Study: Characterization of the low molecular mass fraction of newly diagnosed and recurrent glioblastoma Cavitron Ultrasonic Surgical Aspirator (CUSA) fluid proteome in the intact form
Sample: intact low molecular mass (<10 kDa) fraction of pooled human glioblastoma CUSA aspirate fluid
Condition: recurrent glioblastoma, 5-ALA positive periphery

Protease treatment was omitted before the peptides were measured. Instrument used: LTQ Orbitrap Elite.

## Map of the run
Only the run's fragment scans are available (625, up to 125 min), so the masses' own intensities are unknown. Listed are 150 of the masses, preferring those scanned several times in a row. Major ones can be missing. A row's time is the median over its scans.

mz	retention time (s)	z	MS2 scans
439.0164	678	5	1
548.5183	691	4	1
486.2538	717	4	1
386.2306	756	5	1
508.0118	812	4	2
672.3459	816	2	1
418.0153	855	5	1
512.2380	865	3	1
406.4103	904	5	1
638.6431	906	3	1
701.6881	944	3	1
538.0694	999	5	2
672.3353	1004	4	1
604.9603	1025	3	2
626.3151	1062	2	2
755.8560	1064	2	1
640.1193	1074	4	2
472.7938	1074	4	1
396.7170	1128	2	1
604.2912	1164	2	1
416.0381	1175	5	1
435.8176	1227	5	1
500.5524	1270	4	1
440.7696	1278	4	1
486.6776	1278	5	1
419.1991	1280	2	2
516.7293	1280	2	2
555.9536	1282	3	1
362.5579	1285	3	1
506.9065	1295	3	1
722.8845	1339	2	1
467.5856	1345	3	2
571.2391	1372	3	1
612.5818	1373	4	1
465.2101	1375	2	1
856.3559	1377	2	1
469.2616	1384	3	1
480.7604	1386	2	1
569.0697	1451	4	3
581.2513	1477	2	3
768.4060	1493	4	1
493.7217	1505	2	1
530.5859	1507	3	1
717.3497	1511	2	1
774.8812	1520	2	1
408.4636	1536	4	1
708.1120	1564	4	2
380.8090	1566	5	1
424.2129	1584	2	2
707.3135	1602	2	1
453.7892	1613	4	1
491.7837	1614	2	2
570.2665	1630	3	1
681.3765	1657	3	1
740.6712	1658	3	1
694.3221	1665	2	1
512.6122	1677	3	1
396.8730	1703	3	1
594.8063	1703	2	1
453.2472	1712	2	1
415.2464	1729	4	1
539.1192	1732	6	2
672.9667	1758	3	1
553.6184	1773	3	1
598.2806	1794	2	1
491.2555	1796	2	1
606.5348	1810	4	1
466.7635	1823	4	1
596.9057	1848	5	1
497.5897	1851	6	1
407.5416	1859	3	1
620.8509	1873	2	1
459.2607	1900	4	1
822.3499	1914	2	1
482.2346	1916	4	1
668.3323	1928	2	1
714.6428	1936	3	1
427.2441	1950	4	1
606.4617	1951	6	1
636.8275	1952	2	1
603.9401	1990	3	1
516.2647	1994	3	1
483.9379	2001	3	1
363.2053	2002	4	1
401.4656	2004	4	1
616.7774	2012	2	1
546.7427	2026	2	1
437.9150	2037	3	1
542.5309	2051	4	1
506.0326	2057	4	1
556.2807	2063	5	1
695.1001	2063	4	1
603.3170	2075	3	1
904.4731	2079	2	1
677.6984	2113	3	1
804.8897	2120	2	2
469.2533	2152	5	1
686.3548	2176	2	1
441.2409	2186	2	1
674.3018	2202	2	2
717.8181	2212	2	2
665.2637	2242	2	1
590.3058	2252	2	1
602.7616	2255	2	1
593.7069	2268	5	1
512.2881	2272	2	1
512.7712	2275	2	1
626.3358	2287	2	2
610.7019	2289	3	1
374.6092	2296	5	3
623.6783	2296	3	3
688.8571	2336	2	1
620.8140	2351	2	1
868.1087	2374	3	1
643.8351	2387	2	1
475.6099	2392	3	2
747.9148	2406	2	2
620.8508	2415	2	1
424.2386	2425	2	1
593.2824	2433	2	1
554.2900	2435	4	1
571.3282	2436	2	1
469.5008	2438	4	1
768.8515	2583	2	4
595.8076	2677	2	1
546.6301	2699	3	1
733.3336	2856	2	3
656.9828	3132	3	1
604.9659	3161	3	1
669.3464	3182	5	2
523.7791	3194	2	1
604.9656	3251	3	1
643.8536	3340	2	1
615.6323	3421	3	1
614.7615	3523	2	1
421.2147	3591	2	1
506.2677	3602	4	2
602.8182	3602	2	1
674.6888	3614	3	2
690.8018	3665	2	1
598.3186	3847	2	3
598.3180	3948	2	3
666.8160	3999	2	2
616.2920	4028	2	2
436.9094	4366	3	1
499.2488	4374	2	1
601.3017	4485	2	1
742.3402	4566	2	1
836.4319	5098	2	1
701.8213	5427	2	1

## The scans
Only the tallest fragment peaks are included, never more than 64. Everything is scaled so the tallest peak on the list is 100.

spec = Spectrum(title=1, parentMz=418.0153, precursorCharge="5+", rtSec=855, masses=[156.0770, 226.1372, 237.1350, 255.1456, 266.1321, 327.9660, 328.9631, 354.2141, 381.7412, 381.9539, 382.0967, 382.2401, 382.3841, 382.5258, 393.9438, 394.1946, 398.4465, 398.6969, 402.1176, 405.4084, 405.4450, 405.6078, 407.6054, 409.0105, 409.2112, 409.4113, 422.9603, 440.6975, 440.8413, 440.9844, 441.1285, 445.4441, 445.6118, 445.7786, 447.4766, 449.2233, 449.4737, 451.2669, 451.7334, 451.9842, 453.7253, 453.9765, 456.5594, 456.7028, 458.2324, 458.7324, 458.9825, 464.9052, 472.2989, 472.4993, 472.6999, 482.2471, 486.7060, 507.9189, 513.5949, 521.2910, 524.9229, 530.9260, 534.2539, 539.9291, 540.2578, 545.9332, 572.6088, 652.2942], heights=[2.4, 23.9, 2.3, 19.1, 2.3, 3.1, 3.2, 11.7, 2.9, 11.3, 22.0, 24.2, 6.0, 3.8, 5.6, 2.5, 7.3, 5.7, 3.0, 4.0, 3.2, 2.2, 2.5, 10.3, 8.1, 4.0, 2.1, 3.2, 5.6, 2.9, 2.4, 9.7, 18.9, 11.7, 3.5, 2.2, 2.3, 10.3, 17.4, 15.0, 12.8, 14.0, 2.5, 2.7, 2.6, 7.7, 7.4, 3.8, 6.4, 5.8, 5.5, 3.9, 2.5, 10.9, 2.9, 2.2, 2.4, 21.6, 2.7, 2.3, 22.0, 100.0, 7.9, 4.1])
Likeliest peptide: GSLPQKSHGRTQDENPVVH (90%)
From: Myelin basic protein (MBP, P02686)
Assignments: y1 = 156.0770, y2 = 255.1456, y3 = 354.2141, y4 = 451.2669, y4++ = 226.1372, b13+++ = 464.9052, b14+++ = 507.9189, b15+++ = 545.9332, y2-H2O = 237.1350

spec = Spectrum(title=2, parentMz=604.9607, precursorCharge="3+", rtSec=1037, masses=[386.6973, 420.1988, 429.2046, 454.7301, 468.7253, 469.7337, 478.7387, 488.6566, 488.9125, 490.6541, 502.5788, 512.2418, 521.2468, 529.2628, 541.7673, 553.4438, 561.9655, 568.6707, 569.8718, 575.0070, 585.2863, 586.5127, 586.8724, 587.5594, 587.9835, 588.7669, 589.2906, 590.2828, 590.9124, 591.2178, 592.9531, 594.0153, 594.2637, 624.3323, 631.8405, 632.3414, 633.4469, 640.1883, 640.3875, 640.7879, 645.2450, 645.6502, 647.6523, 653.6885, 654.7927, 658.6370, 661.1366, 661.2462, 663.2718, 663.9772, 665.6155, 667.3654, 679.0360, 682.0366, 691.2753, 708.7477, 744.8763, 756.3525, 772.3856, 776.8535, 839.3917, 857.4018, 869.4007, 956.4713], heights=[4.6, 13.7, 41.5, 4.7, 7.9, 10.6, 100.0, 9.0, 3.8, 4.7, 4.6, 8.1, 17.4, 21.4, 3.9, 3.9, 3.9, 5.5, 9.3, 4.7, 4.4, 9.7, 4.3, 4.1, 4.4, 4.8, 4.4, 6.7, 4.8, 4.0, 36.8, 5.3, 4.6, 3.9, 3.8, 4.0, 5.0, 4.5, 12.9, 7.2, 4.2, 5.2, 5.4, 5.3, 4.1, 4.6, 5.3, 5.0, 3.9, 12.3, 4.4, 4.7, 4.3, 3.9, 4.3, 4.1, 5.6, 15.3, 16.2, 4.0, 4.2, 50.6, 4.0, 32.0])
Likeliest peptide: SPKAEDGATPSPSNETPK (60%)
From: Myristoylated alanine-rich C-kinase substrate (MARCKS, P29966), if the peptide is right
Assignments: y7 = 772.3856, y7++ = 386.6973, y9 = 956.4713, y9++ = 478.7387, y10++ = 529.2628, b8 = 756.3525, b9 = 857.4018, b9++ = 429.2046, b11++ = 521.2468, y9-H2O++ = 469.7337, b9-H2O = 839.3917, b9-H2O++ = 420.1988, b10-H2O++ = 468.7253, b11-H2O++ = 512.2418

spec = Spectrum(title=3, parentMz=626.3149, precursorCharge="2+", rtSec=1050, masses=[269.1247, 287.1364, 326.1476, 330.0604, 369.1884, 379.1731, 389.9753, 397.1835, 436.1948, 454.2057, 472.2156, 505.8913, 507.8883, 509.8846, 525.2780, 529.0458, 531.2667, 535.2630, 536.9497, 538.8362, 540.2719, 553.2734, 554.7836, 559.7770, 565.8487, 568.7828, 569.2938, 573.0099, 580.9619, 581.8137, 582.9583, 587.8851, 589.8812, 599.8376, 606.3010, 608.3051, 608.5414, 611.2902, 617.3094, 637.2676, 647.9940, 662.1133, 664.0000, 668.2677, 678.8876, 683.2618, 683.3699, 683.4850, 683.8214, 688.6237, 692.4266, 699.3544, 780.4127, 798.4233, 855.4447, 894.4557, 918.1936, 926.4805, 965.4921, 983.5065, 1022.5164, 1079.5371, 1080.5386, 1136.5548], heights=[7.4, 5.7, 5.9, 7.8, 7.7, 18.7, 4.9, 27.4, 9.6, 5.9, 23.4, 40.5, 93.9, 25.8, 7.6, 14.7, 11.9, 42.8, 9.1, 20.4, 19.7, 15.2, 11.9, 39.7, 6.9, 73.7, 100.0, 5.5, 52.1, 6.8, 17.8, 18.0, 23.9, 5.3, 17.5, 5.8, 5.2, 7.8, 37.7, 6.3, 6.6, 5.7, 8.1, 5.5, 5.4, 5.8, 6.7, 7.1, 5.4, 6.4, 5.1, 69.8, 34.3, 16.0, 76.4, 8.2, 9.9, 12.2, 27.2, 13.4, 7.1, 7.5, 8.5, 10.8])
Likeliest peptide: GGPGGAGVARGGAGGGP (99%)
From: Neurogranin (NRGN, Q92686)
Assignments: y4 = 287.1364, y7 = 472.2156, y9 = 699.3544, y10 = 798.4233, y11 = 855.4447, y12 = 926.4805, y13 = 983.5065, y15++ = 569.2938, b4 = 269.1247, b5 = 326.1476, b6 = 397.1835, b7 = 454.2057, b8 = 553.2734, b10 = 780.4127, b12 = 894.4557, b13 = 965.4921, b14 = 1022.5164, b15 = 1079.5371, b15++ = 540.2719, b16 = 1136.5548, b16++ = 568.7828, y8-NH3 = 611.2902, b6-H2O = 379.1731, b7-H2O = 436.1948, b8-H2O = 535.2630, b9-H2O = 606.3010, b15-H2O++ = 531.2667, b16-H2O++ = 559.7770, a6 = 369.1884, a8 = 525.2780, precursor-H2O++ = 617.3094, b15 isotope = 1080.5386

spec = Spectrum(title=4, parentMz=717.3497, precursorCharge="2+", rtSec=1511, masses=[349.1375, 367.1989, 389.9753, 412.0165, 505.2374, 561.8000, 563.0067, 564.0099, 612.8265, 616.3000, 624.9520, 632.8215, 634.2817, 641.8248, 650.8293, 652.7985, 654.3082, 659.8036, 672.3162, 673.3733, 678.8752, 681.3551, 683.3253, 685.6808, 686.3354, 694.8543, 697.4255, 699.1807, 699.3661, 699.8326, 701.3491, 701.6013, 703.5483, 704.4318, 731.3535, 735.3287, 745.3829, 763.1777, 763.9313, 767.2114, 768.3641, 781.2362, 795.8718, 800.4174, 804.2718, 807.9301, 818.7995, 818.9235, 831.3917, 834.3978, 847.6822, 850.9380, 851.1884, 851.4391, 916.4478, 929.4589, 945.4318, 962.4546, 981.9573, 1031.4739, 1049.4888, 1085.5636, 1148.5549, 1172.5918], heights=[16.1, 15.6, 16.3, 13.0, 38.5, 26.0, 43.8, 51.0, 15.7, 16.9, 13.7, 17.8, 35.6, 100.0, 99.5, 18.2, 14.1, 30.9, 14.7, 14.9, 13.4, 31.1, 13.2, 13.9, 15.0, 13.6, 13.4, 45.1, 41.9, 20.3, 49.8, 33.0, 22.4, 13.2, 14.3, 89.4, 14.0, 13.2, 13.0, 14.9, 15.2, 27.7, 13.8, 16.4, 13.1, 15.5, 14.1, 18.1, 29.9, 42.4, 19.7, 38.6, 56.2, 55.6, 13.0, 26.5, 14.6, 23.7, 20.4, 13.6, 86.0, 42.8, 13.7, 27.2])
Likeliest peptide: SPTVSQVTERSQD (99%)
From: Ankyrin-1 (ANK1, P16157)
Assignments: y3 = 349.1375, y4 = 505.2374, y5 = 634.2817, y6 = 735.3287, y7 = 834.3978, y8 = 962.4546, y9 = 1049.4888, y10 = 1148.5549, b7 = 699.3661, b8 = 800.4174, b9 = 929.4589, b10 = 1085.5636, b11 = 1172.5918, b12++ = 650.8293, y8-NH3 = 945.4318, y9-H2O = 1031.4739, y11-H2O++ = 616.3000, b4-H2O = 367.1989, b7-H2O = 681.3551, b12-H2O++ = 641.8248

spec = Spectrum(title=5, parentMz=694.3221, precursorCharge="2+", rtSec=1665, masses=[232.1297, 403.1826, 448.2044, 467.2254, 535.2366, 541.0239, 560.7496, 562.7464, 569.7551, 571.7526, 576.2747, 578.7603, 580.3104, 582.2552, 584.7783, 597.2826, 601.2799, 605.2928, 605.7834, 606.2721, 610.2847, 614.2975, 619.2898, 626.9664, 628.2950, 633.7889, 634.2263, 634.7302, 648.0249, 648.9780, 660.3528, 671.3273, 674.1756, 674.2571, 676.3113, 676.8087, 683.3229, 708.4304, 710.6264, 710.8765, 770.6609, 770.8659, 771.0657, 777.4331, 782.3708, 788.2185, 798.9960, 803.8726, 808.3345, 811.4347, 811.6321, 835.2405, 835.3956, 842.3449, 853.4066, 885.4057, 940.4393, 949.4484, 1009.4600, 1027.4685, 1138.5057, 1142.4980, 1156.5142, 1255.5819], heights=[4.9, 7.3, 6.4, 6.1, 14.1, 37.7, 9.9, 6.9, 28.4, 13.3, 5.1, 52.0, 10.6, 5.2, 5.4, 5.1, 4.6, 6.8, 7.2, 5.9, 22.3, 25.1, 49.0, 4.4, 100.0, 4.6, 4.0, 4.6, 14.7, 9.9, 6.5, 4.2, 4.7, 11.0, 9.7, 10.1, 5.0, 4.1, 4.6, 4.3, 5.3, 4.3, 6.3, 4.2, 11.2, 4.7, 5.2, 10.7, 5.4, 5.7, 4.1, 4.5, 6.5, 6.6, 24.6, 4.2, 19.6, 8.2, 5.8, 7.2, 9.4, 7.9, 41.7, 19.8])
Likeliest peptide: ISHELDSASSEVN (99%)
From: Osteopontin (SPP1, P10451)
Assignments: y2 = 232.1297, y4 = 448.2044, y5 = 535.2366, y6 = 606.2721, y8 = 808.3345, b4 = 467.2254, b5 = 580.3104, b7 = 782.3708, b8 = 853.4066, b9 = 940.4393, b10 = 1027.4685, b11 = 1156.5142, b11++ = 578.7603, b12 = 1255.5819, b12++ = 628.2950, b8-H2O = 835.3956, b10-H2O = 1009.4600, b11-H2O = 1138.5057, b11-H2O++ = 569.7551, b12-H2O++ = 619.2898, SSEV internal = 403.1826

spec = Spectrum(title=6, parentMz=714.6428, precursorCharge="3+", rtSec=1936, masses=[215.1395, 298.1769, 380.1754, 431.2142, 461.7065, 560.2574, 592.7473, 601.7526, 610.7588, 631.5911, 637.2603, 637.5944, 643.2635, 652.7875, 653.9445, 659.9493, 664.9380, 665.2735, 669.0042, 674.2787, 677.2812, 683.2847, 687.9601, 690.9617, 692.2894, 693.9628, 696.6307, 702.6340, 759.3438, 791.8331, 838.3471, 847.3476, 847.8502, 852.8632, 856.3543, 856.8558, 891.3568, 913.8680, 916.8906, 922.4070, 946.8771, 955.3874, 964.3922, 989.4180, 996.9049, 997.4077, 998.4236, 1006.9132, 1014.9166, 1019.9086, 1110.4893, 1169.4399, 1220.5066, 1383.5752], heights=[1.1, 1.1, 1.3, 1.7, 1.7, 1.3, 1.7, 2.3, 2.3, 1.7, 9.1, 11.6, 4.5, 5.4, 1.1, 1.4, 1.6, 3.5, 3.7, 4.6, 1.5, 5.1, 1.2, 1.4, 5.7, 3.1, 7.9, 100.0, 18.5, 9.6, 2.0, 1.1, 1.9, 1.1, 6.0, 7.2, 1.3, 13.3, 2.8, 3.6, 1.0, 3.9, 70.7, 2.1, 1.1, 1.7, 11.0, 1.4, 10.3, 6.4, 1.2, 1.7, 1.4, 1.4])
Likeliest peptide: LTTDEYDGHSTYPSHQYQ (99%)
From: Flavin reductase (NADPH) (BLVRB, P30043)
Assignments: y6 = 759.3438, y6++ = 380.1754, y7 = 922.4070, y7++ = 461.7065, y9 = 1110.4893, y11++ = 652.7875, y13++ = 791.8331, y14++ = 856.3543, y15++ = 913.8680, y16++ = 964.3922, y16+++ = 643.2635, y17++ = 1014.9166, b2 = 215.1395, b4 = 431.2142, b5 = 560.2574, b7 = 838.3471, b11 = 1220.5066, b11++ = 610.7588, b12 = 1383.5752, b12++ = 692.2894, b15++ = 852.8632, b16++ = 916.8906, b17++ = 998.4236, y14-H2O++ = 847.3476, y16-H2O++ = 955.3874, b3-H2O = 298.1769, b11-H2O++ = 601.7526, b12-H2O++ = 683.2847, b17-H2O++ = 989.4180, y14-H2O++ isotope = 847.8502, y14++ isotope = 856.8558

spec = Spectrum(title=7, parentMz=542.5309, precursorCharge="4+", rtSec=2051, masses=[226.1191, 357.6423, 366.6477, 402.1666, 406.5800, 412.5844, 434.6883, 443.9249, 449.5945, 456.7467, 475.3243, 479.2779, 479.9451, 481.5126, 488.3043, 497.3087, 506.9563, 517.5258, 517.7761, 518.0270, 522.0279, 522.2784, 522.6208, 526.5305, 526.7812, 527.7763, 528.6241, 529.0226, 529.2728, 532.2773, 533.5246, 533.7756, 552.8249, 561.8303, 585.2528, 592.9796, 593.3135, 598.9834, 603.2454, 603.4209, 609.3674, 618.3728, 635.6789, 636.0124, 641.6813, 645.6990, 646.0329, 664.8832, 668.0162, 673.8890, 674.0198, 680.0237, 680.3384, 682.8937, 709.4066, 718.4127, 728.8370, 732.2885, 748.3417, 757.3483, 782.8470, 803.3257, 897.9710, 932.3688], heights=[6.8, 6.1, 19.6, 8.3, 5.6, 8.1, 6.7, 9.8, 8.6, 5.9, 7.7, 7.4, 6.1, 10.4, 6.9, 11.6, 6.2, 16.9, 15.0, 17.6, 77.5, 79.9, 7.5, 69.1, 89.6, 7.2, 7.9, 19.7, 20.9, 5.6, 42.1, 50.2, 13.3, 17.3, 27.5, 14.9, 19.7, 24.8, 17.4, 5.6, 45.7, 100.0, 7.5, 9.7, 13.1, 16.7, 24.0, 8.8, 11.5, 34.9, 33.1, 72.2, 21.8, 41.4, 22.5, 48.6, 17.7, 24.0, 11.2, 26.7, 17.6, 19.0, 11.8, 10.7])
Likeliest peptide: [Acetyl]-SDKPDM[Oxidation]AEIEKFDKSKLK (99%)
From: Thymosin beta-4 (TMSB4X, P62328)
Assignments: y4 = 475.3243, y5 = 603.4209, y8++ = 497.3087, y9++ = 561.8303, y10++ = 618.3728, y10+++ = 412.5844, y11++ = 682.8937, y12++ = 718.4127, y12+++ = 479.2779, y15++ = 897.9710, y15+++ = 598.9834, y16+++ = 641.6813, y16++++ = 481.5126, y17+++ = 680.0237, b5 = 585.2528, b6 = 732.2885, b6++ = 366.6477, b7 = 803.3257, b7++ = 402.1666, b8 = 932.3688, b13++ = 782.8470, y8-H2O++ = 488.3043, y9-H2O++ = 552.8249, y10-H2O++ = 609.3674, y11-H2O++ = 673.8890, y12-H2O++ = 709.4066, b6-H2O++ = 357.6423, precursor-CH4SO++++ = 526.5305, precursor-CH4SO++++ isotope = 526.7812

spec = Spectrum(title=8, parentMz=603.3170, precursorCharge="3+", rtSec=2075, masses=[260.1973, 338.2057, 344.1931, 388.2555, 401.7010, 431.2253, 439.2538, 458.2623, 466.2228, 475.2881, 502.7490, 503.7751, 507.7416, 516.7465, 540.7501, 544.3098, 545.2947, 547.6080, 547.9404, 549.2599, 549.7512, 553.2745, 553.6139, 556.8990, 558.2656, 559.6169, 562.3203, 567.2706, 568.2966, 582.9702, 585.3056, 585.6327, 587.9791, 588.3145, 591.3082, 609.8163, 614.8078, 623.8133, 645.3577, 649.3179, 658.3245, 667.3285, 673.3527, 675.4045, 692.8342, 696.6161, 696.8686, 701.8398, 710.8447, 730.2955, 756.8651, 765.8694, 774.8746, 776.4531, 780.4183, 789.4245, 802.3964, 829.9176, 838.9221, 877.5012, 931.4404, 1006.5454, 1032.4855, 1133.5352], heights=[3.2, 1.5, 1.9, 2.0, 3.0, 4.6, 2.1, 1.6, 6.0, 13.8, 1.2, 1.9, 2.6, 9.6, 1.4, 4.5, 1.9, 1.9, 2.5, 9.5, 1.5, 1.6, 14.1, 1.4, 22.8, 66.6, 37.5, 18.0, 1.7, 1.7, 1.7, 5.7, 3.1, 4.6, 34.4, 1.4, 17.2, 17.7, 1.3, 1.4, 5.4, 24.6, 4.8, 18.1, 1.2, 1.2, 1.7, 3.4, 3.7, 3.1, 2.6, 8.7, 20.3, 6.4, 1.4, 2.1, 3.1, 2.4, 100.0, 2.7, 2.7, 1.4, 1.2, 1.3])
Likeliest peptide: TEKSNIEETTISSQKI (99%)
From: Alpha-internexin (INA, Q16352)
Assignments: y2 = 260.1973, y3 = 388.2555, y4 = 475.2881, y5 = 562.3203, y6 = 675.4045, y6++ = 338.2057, y7 = 776.4531, y8 = 877.5012, y8++ = 439.2538, y9 = 1006.5454, y9++ = 503.7751, y10++ = 568.2966, y14++ = 789.4245, b6 = 673.3527, b7 = 802.3964, b7++ = 401.7010, b8 = 931.4404, b8++ = 466.2228, b9 = 1032.4855, b9++ = 516.7465, b10 = 1133.5352, b10++ = 567.2706, b11++ = 623.8133, b12++ = 667.3285, b13++ = 710.8447, b14++ = 774.8746, b15++ = 838.9221, y4-NH3 = 458.2623, y5-H2O = 544.3098, y5-NH3 = 545.2947, y14-H2O++ = 780.4183, b9-H2O++ = 507.7416, b10-H2O++ = 558.2656, b11-H2O++ = 614.8078, b12-H2O++ = 658.3245, b13-H2O++ = 701.8398, b14-H2O++ = 765.8694, b15-H2O++ = 829.9176, a6 = 645.3577, SQK internal = 344.1931, SSQK internal = 431.2253

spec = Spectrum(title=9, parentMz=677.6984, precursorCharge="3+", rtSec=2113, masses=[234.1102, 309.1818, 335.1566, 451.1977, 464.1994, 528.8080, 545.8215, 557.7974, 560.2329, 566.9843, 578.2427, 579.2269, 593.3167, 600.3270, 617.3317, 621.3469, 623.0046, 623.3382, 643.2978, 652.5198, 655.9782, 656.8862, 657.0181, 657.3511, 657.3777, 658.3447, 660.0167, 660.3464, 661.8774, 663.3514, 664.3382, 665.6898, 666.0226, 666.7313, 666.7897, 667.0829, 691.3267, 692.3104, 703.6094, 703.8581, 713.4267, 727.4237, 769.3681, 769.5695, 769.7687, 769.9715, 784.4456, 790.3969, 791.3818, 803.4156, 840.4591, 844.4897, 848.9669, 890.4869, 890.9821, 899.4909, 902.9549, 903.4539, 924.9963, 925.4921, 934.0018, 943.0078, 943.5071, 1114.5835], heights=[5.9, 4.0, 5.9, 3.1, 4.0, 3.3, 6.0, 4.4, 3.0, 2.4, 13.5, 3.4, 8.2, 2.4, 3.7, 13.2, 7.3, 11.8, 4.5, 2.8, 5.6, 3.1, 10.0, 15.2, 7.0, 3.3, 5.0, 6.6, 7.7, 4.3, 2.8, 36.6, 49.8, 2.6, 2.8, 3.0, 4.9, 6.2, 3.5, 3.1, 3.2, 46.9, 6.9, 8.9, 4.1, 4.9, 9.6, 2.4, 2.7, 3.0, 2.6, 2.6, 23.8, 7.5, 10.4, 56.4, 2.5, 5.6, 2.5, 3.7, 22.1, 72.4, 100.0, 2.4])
Likeliest peptide: LIKTVETRDGQVINETSQ (99%)
From: Vimentin (VIM, P08670)
Assignments: y2 = 234.1102, y3 = 335.1566, y4 = 464.1994, y5 = 578.2427, y6 = 691.3267, y7 = 790.3969, y16++ = 902.9549, b9++ = 528.8080, b11++ = 621.3469, b13++ = 727.4237, b14++ = 784.4456, b15++ = 848.9669, b16++ = 899.4909, b17++ = 943.0078, y5-H2O = 560.2329, b12-H2O++ = 661.8774, b15-NH3++ = 840.4591, b16-H2O++ = 890.4869, b16-NH3++ = 890.9821, b17-H2O++ = 934.0018, b17++ isotope = 943.5071

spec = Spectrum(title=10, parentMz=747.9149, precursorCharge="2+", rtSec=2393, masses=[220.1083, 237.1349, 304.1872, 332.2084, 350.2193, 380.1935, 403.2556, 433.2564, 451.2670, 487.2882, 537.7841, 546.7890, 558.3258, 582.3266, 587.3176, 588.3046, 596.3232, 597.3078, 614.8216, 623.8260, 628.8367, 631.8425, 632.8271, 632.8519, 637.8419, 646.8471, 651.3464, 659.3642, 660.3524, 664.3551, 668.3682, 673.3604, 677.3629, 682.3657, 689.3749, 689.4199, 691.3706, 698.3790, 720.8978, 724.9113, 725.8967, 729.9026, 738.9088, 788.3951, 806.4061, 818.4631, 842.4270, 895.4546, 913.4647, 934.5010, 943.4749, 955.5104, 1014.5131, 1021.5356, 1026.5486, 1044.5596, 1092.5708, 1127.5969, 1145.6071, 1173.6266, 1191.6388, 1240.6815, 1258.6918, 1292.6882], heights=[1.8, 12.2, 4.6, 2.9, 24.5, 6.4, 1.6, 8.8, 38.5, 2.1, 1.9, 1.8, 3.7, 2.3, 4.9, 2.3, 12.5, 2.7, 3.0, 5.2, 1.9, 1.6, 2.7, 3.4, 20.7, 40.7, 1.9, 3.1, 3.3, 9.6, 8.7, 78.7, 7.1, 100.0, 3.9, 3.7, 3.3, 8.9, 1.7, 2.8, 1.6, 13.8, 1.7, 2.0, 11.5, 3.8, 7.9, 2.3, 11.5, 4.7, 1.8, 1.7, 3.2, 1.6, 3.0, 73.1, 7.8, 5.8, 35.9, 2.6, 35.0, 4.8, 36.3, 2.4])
Likeliest peptide: VHLTPEEKSAVTAL (99%)
From: Hemoglobin subunit beta (HBB, P68871) (or a close relative)
Assignments: y3 = 304.1872, y4 = 403.2556, y7 = 689.4199, y8 = 818.4631, y10 = 1044.5596, y11 = 1145.6071, y12 = 1258.6918, y13++ = 698.3790, b2 = 237.1349, b3 = 350.2193, b4 = 451.2670, b6 = 677.3629, b7 = 806.4061, b8 = 934.5010, b9 = 1021.5356, b10 = 1092.5708, b10++ = 546.7890, b11 = 1191.6388, b11++ = 596.3232, b12 = 1292.6882, b12++ = 646.8471, b13++ = 682.3657, y10-H2O = 1026.5486, y11-H2O = 1127.5969, y12-H2O = 1240.6815, y13-H2O++ = 689.3749, b3-H2O = 332.2084, b4-H2O = 433.2564, b7-H2O = 788.3951, b10-H2O++ = 537.7841, b11-H2O = 1173.6266, b11-H2O++ = 587.3176, b12-H2O++ = 637.8419, b13-H2O++ = 673.3604, precursor-H2O++ = 738.9088

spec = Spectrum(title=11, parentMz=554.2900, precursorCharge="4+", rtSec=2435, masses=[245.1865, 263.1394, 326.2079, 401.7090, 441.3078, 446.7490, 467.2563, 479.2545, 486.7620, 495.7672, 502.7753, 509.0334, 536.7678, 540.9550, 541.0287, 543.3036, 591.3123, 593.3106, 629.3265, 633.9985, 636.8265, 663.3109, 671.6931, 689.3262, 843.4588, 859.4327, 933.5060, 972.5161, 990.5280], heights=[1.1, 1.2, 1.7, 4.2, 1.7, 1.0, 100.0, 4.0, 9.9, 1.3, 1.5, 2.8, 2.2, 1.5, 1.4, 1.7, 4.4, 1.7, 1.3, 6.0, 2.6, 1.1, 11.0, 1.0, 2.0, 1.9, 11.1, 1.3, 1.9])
Likeliest peptide: SNLQIRETSLDTKSVSEGHL (90%)
From: Glial fibrillary acidic protein (GFAP, P14136)
Assignments: y9++ = 479.2545, y10++ = 536.7678, y11++ = 593.3106, y12++ = 636.8265, y16+++ = 591.3123, y17+++ = 633.9985, y18+++ = 671.6931, b11++ = 629.3265

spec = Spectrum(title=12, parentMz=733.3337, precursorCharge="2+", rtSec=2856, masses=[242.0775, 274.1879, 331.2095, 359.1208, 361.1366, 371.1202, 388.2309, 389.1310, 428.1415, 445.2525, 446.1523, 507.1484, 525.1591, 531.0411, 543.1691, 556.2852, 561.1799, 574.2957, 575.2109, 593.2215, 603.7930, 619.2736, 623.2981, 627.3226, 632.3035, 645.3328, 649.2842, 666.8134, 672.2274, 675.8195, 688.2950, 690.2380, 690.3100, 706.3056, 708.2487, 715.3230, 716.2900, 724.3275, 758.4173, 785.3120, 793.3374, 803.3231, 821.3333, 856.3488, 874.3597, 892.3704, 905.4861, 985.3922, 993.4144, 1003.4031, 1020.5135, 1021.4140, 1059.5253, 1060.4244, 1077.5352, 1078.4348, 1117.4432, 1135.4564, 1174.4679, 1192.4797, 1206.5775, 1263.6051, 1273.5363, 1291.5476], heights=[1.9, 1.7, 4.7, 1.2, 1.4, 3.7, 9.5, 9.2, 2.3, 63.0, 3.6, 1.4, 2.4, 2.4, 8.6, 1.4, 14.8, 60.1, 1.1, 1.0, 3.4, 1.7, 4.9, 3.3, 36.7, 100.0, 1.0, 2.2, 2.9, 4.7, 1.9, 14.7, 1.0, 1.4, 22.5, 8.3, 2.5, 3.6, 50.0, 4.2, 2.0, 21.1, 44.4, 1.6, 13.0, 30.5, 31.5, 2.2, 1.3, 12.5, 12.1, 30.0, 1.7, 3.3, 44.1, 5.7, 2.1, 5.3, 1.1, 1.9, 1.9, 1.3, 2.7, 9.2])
Likeliest peptide: DSGEGDFLAEGGGVR (99%)
From: Fibrinogen alpha chain (FGA, P02671)
Assignments: y2 = 274.1879, y3 = 331.2095, y4 = 388.2309, y5 = 445.2525, y6 = 574.2957, y7 = 645.3328, y8 = 758.4173, y9 = 905.4861, y10 = 1020.5135, y11 = 1077.5352, y12 = 1206.5775, y12++ = 603.7930, y13 = 1263.6051, y13++ = 632.3035, y14++ = 675.8195, b4 = 389.1310, b5 = 446.1523, b6 = 561.1799, b7 = 708.2487, b8 = 821.3333, b9 = 892.3704, b10 = 1021.4140, b11 = 1078.4348, b12 = 1135.4564, b13 = 1192.4797, b14 = 1291.5476, y6-H2O = 556.2852, y7-H2O = 627.3226, y11-H2O = 1059.5253, y13-H2O++ = 623.2981, y14-H2O++ = 666.8134, b3-H2O = 242.0775, b4-H2O = 371.1202, b5-H2O = 428.1415, b6-H2O = 543.1691, b7-H2O = 690.2380, b8-H2O = 803.3231, b9-H2O = 874.3597, b10-H2O = 1003.4031, b11-H2O = 1060.4244, b12-H2O = 1117.4432, b13-H2O = 1174.4679, b14-H2O = 1273.5363, a4 = 361.1366, a8 = 793.3374, a10 = 993.4144, precursor-H2O++ = 724.3275, GEGD internal = 359.1208

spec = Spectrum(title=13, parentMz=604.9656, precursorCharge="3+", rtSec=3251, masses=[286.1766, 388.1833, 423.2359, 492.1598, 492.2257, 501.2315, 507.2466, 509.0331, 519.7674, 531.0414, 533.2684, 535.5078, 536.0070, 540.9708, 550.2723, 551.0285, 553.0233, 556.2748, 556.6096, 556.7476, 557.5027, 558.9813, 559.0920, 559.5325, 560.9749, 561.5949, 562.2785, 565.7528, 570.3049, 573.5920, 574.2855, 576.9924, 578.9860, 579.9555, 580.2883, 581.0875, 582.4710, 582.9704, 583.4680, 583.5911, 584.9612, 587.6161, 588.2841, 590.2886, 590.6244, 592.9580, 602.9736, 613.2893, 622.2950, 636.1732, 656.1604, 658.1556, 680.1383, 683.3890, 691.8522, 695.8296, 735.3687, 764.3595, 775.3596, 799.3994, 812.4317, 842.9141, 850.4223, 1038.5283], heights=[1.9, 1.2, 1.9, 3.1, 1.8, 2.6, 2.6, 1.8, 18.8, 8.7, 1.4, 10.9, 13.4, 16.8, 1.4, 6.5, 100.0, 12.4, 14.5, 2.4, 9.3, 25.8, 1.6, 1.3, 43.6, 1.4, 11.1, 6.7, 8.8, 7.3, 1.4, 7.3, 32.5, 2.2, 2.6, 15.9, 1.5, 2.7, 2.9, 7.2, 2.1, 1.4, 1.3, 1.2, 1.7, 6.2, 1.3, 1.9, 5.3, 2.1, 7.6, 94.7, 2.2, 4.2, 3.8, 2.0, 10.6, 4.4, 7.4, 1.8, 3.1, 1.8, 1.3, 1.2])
Likeliest peptide: GASQSDKTPEELFHPLG (99%)
From: Solute carrier family 2, facilitated glucose transporter member 1 (SLC2A1, P11166)
Assignments: y3 = 286.1766, y4 = 423.2359, y5 = 570.3049, y6 = 683.3890, y7 = 812.4317, y9 = 1038.5283, y9++ = 519.7674, y12++ = 691.8522, y13++ = 735.3687, y14++ = 799.3994, y14+++ = 533.2684, y15++ = 842.9141, y15+++ = 562.2785, b8 = 775.3596, b8++ = 388.1833, b10++ = 501.2315, b11++ = 565.7528, b12++ = 622.2950, b13++ = 695.8296, b14++ = 764.3595, b10-H2O++ = 492.2257, b11-H2O++ = 556.7476, b12-H2O++ = 613.2893

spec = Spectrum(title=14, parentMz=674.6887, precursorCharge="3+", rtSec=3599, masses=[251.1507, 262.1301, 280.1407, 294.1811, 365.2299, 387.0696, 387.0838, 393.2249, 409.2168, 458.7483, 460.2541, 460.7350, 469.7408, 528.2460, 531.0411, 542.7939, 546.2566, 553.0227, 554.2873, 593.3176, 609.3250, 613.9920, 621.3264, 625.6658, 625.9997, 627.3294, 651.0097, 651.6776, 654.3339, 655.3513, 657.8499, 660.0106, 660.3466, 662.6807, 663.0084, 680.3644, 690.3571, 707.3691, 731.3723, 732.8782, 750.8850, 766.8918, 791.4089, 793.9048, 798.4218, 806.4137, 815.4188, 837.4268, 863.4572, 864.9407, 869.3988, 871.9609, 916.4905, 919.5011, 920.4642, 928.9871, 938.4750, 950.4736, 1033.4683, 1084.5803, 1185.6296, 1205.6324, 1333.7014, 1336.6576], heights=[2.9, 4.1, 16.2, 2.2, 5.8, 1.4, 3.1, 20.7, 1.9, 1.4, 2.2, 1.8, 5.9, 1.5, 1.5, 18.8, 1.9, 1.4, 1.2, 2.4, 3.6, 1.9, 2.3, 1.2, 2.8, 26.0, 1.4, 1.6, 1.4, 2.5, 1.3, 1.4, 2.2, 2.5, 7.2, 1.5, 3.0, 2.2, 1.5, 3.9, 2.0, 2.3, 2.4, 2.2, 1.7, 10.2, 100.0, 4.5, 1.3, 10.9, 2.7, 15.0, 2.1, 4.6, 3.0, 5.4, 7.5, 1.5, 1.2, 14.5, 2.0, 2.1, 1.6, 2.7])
Likeliest peptide: AAHLPAEFTPAVHASLDKF (99%)
From: Hemoglobin subunit alpha (HBA1, P69905) (or a close relative)
Assignments: y2 = 294.1811, y5 = 609.3250, y6 = 680.3644, y7++ = 409.2168, y8 = 916.4905, y8++ = 458.7483, y10 = 1084.5803, y10++ = 542.7939, y11 = 1185.6296, y11++ = 593.3176, y13++ = 731.3723, y14++ = 766.8918, y15++ = 815.4188, y16++ = 871.9609, y17+++ = 627.3294, y18+++ = 651.0097, b3 = 280.1407, b4 = 393.2249, b7 = 690.3571, b8 = 837.4268, b9 = 938.4750, b9++ = 469.7408, b12 = 1205.6324, b14++ = 707.3691, b15++ = 750.8850, b17++ = 864.9407, b18++ = 928.9871, y12-H2O++ = 657.8499, y15-H2O++ = 806.4137, b3-H2O = 262.1301, b9-H2O = 920.4642, b9-H2O++ = 460.7350, b16-H2O++ = 798.4218, a4 = 365.2299, HL internal = 251.1507, PAEFT internal = 546.2566

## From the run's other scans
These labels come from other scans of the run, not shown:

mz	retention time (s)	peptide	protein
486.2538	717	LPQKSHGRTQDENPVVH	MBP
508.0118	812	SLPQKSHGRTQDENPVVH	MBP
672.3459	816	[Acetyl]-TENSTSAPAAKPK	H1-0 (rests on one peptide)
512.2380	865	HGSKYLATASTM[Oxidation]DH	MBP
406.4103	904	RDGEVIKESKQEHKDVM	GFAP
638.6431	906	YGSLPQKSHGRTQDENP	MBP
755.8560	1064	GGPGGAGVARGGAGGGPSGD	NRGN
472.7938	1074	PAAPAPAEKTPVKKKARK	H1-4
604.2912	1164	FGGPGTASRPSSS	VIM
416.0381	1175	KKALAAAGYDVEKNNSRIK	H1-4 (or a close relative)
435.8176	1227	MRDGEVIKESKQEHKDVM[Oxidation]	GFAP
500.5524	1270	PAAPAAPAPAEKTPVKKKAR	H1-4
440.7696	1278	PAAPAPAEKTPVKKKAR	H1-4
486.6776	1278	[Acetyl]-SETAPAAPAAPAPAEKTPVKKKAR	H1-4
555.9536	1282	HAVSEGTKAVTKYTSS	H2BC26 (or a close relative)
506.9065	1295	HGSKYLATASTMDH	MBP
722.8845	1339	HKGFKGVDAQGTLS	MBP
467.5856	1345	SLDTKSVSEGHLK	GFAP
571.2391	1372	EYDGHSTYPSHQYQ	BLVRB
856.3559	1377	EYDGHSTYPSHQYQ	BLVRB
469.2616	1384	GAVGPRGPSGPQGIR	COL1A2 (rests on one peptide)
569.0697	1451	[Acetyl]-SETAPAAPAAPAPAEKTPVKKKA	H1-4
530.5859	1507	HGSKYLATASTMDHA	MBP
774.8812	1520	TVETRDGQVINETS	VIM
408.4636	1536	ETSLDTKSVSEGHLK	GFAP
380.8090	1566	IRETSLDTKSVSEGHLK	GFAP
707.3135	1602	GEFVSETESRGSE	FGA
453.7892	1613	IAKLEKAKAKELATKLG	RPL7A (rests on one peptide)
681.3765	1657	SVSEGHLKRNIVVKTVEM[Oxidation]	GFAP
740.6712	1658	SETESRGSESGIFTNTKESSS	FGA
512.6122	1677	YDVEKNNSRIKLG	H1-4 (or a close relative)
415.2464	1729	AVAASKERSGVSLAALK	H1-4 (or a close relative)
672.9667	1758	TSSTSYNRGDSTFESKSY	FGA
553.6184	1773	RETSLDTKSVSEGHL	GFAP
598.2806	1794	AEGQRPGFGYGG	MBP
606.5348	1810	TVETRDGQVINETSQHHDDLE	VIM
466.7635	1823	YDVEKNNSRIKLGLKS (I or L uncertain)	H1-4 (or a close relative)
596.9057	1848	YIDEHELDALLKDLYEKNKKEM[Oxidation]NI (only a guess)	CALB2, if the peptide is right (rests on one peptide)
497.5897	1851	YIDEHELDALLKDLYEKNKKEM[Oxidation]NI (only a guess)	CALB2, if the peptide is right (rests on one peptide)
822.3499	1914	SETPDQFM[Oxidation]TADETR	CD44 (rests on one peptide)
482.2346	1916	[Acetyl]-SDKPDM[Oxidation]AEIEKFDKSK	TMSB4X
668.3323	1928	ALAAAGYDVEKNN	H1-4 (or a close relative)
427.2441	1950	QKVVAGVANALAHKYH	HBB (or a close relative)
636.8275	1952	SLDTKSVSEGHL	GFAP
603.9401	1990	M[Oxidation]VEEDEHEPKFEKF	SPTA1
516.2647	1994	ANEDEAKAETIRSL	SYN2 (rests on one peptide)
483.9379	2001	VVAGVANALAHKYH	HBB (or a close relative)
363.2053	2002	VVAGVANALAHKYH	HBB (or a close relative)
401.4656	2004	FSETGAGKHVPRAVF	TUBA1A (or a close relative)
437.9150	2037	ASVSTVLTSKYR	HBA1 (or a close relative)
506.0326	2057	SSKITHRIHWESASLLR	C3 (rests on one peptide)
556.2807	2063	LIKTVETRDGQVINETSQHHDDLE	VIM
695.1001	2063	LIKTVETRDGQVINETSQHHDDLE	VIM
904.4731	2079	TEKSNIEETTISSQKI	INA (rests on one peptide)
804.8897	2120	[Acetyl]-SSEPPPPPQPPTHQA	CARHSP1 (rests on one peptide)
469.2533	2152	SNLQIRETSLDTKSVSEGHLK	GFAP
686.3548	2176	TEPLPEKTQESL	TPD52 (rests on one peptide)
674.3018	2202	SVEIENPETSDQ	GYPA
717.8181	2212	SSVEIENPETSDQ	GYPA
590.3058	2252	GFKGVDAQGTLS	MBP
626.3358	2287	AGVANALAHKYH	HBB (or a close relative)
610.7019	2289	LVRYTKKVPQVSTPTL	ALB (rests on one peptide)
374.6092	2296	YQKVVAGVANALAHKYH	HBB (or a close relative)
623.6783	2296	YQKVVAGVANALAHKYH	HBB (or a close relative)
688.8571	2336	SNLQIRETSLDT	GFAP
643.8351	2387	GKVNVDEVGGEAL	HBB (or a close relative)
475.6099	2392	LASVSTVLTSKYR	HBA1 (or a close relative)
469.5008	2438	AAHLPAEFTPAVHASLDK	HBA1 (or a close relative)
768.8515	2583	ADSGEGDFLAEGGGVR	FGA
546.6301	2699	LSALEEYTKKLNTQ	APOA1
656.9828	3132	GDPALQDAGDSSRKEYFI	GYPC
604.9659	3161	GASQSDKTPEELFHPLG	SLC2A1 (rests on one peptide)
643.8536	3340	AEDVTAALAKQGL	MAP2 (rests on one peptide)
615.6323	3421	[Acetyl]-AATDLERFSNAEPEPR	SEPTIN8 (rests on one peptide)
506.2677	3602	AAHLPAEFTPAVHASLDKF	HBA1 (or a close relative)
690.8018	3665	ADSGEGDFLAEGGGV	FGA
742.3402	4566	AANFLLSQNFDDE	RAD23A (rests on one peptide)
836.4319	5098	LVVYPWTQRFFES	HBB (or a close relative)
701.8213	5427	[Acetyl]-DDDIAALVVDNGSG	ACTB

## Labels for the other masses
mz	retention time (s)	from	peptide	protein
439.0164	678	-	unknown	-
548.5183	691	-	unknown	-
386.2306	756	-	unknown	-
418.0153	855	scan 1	GSLPQKSHGRTQDENPVVH	MBP
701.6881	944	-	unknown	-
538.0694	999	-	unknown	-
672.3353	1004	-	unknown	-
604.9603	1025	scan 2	SPKAEDGATPSPSNETPK (uncertain)	MARCKS, if the peptide is right
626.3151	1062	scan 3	GGPGGAGVARGGAGGGP	NRGN
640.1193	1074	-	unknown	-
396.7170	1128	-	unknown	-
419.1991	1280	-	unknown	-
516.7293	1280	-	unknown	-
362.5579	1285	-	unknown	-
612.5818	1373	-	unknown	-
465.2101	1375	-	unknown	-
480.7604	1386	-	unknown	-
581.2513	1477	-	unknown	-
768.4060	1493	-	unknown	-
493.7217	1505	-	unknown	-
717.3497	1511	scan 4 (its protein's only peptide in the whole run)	SPTVSQVTERSQD	ANK1 (rests on one peptide)
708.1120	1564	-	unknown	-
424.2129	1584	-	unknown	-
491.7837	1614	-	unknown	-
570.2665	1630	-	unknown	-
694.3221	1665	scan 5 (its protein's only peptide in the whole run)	ISHELDSASSEVN	SPP1 (rests on one peptide)
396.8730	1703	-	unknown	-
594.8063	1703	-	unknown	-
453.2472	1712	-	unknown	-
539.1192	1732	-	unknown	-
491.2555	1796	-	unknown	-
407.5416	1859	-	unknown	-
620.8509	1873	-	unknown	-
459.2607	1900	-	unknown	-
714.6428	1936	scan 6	LTTDEYDGHSTYPSHQYQ	BLVRB
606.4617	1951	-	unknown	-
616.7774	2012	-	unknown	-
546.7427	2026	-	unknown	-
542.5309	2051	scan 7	[Acetyl]-SDKPDM[Oxidation]AEIEKFDKSKLK	TMSB4X
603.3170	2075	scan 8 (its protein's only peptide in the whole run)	TEKSNIEETTISSQKI	INA (rests on one peptide)
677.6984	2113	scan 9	LIKTVETRDGQVINETSQ	VIM
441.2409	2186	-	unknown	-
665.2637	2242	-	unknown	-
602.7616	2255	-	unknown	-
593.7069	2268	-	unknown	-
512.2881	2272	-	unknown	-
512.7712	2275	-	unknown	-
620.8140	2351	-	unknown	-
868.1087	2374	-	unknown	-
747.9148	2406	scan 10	VHLTPEEKSAVTAL	HBB (or a close relative)
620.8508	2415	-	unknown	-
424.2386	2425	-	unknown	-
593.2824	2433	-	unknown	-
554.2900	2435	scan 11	SNLQIRETSLDTKSVSEGHL	GFAP
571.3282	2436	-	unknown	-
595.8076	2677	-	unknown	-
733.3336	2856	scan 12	DSGEGDFLAEGGGVR	FGA
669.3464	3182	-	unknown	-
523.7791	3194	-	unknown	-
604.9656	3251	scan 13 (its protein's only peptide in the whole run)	GASQSDKTPEELFHPLG	SLC2A1 (rests on one peptide)
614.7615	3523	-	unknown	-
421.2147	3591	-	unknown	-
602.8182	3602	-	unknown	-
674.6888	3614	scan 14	AAHLPAEFTPAVHASLDKF	HBA1 (or a close relative)
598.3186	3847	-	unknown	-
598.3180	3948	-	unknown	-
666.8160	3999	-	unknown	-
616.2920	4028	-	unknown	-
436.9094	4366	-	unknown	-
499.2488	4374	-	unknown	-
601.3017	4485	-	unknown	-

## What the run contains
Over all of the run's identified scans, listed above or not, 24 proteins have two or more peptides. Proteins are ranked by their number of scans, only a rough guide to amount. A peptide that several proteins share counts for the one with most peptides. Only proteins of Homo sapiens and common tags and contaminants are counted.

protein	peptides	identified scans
Hemoglobin subunit beta (HBB, P68871)	14	141
Histone H1.4 (H1-4, P10412)	29	38
Myelin basic protein (MBP, P02686)	26	33
Glial fibrillary acidic protein (GFAP, P14136)	16	27
Fibrinogen alpha chain (FGA, P02671)	14	21
Hemoglobin subunit alpha (HBA1, P69905)	11	19
Thymosin beta-4 (TMSB4X, P62328)	10	11
Vimentin (VIM, P08670)	8	10
Actin, cytoplasmic 1 (ACTB, P60709)	6	6
Tubulin alpha-1A chain (TUBA1A, Q71U36) (or a close relative)	5	5
Neurogranin (NRGN, Q92686)	4	5
Apolipoprotein A-I (APOA1, P02647)	4	5
Histone H1.5 (H1-5, P16401)	3	4
Flavin reductase (NADPH) (BLVRB, P30043)	3	4
Glyceraldehyde-3-phosphate dehydrogenase (GAPDH, P04406)	3	3
Glycophorin-C (GYPC, P04921)	3	3
Myristoylated alanine-rich C-kinase substrate (MARCKS, P29966)	2	3
Glycophorin-A (GYPA, P02724)	2	3
Transthyretin (TTR, P02766)	2	3
Histone H2B type 3-B (H2BC26, Q8N257) (or a close relative)	2	2
Histone H4 (H4C1, P62805)	2	2
Non-histone chromosomal protein HMG-17 (HMGN2, P05204)	2	2
Spectrin alpha chain, erythrocytic 1 (SPTA1, P02549)	2	2
Histone H1.2 (H1-2, P16403)	2	2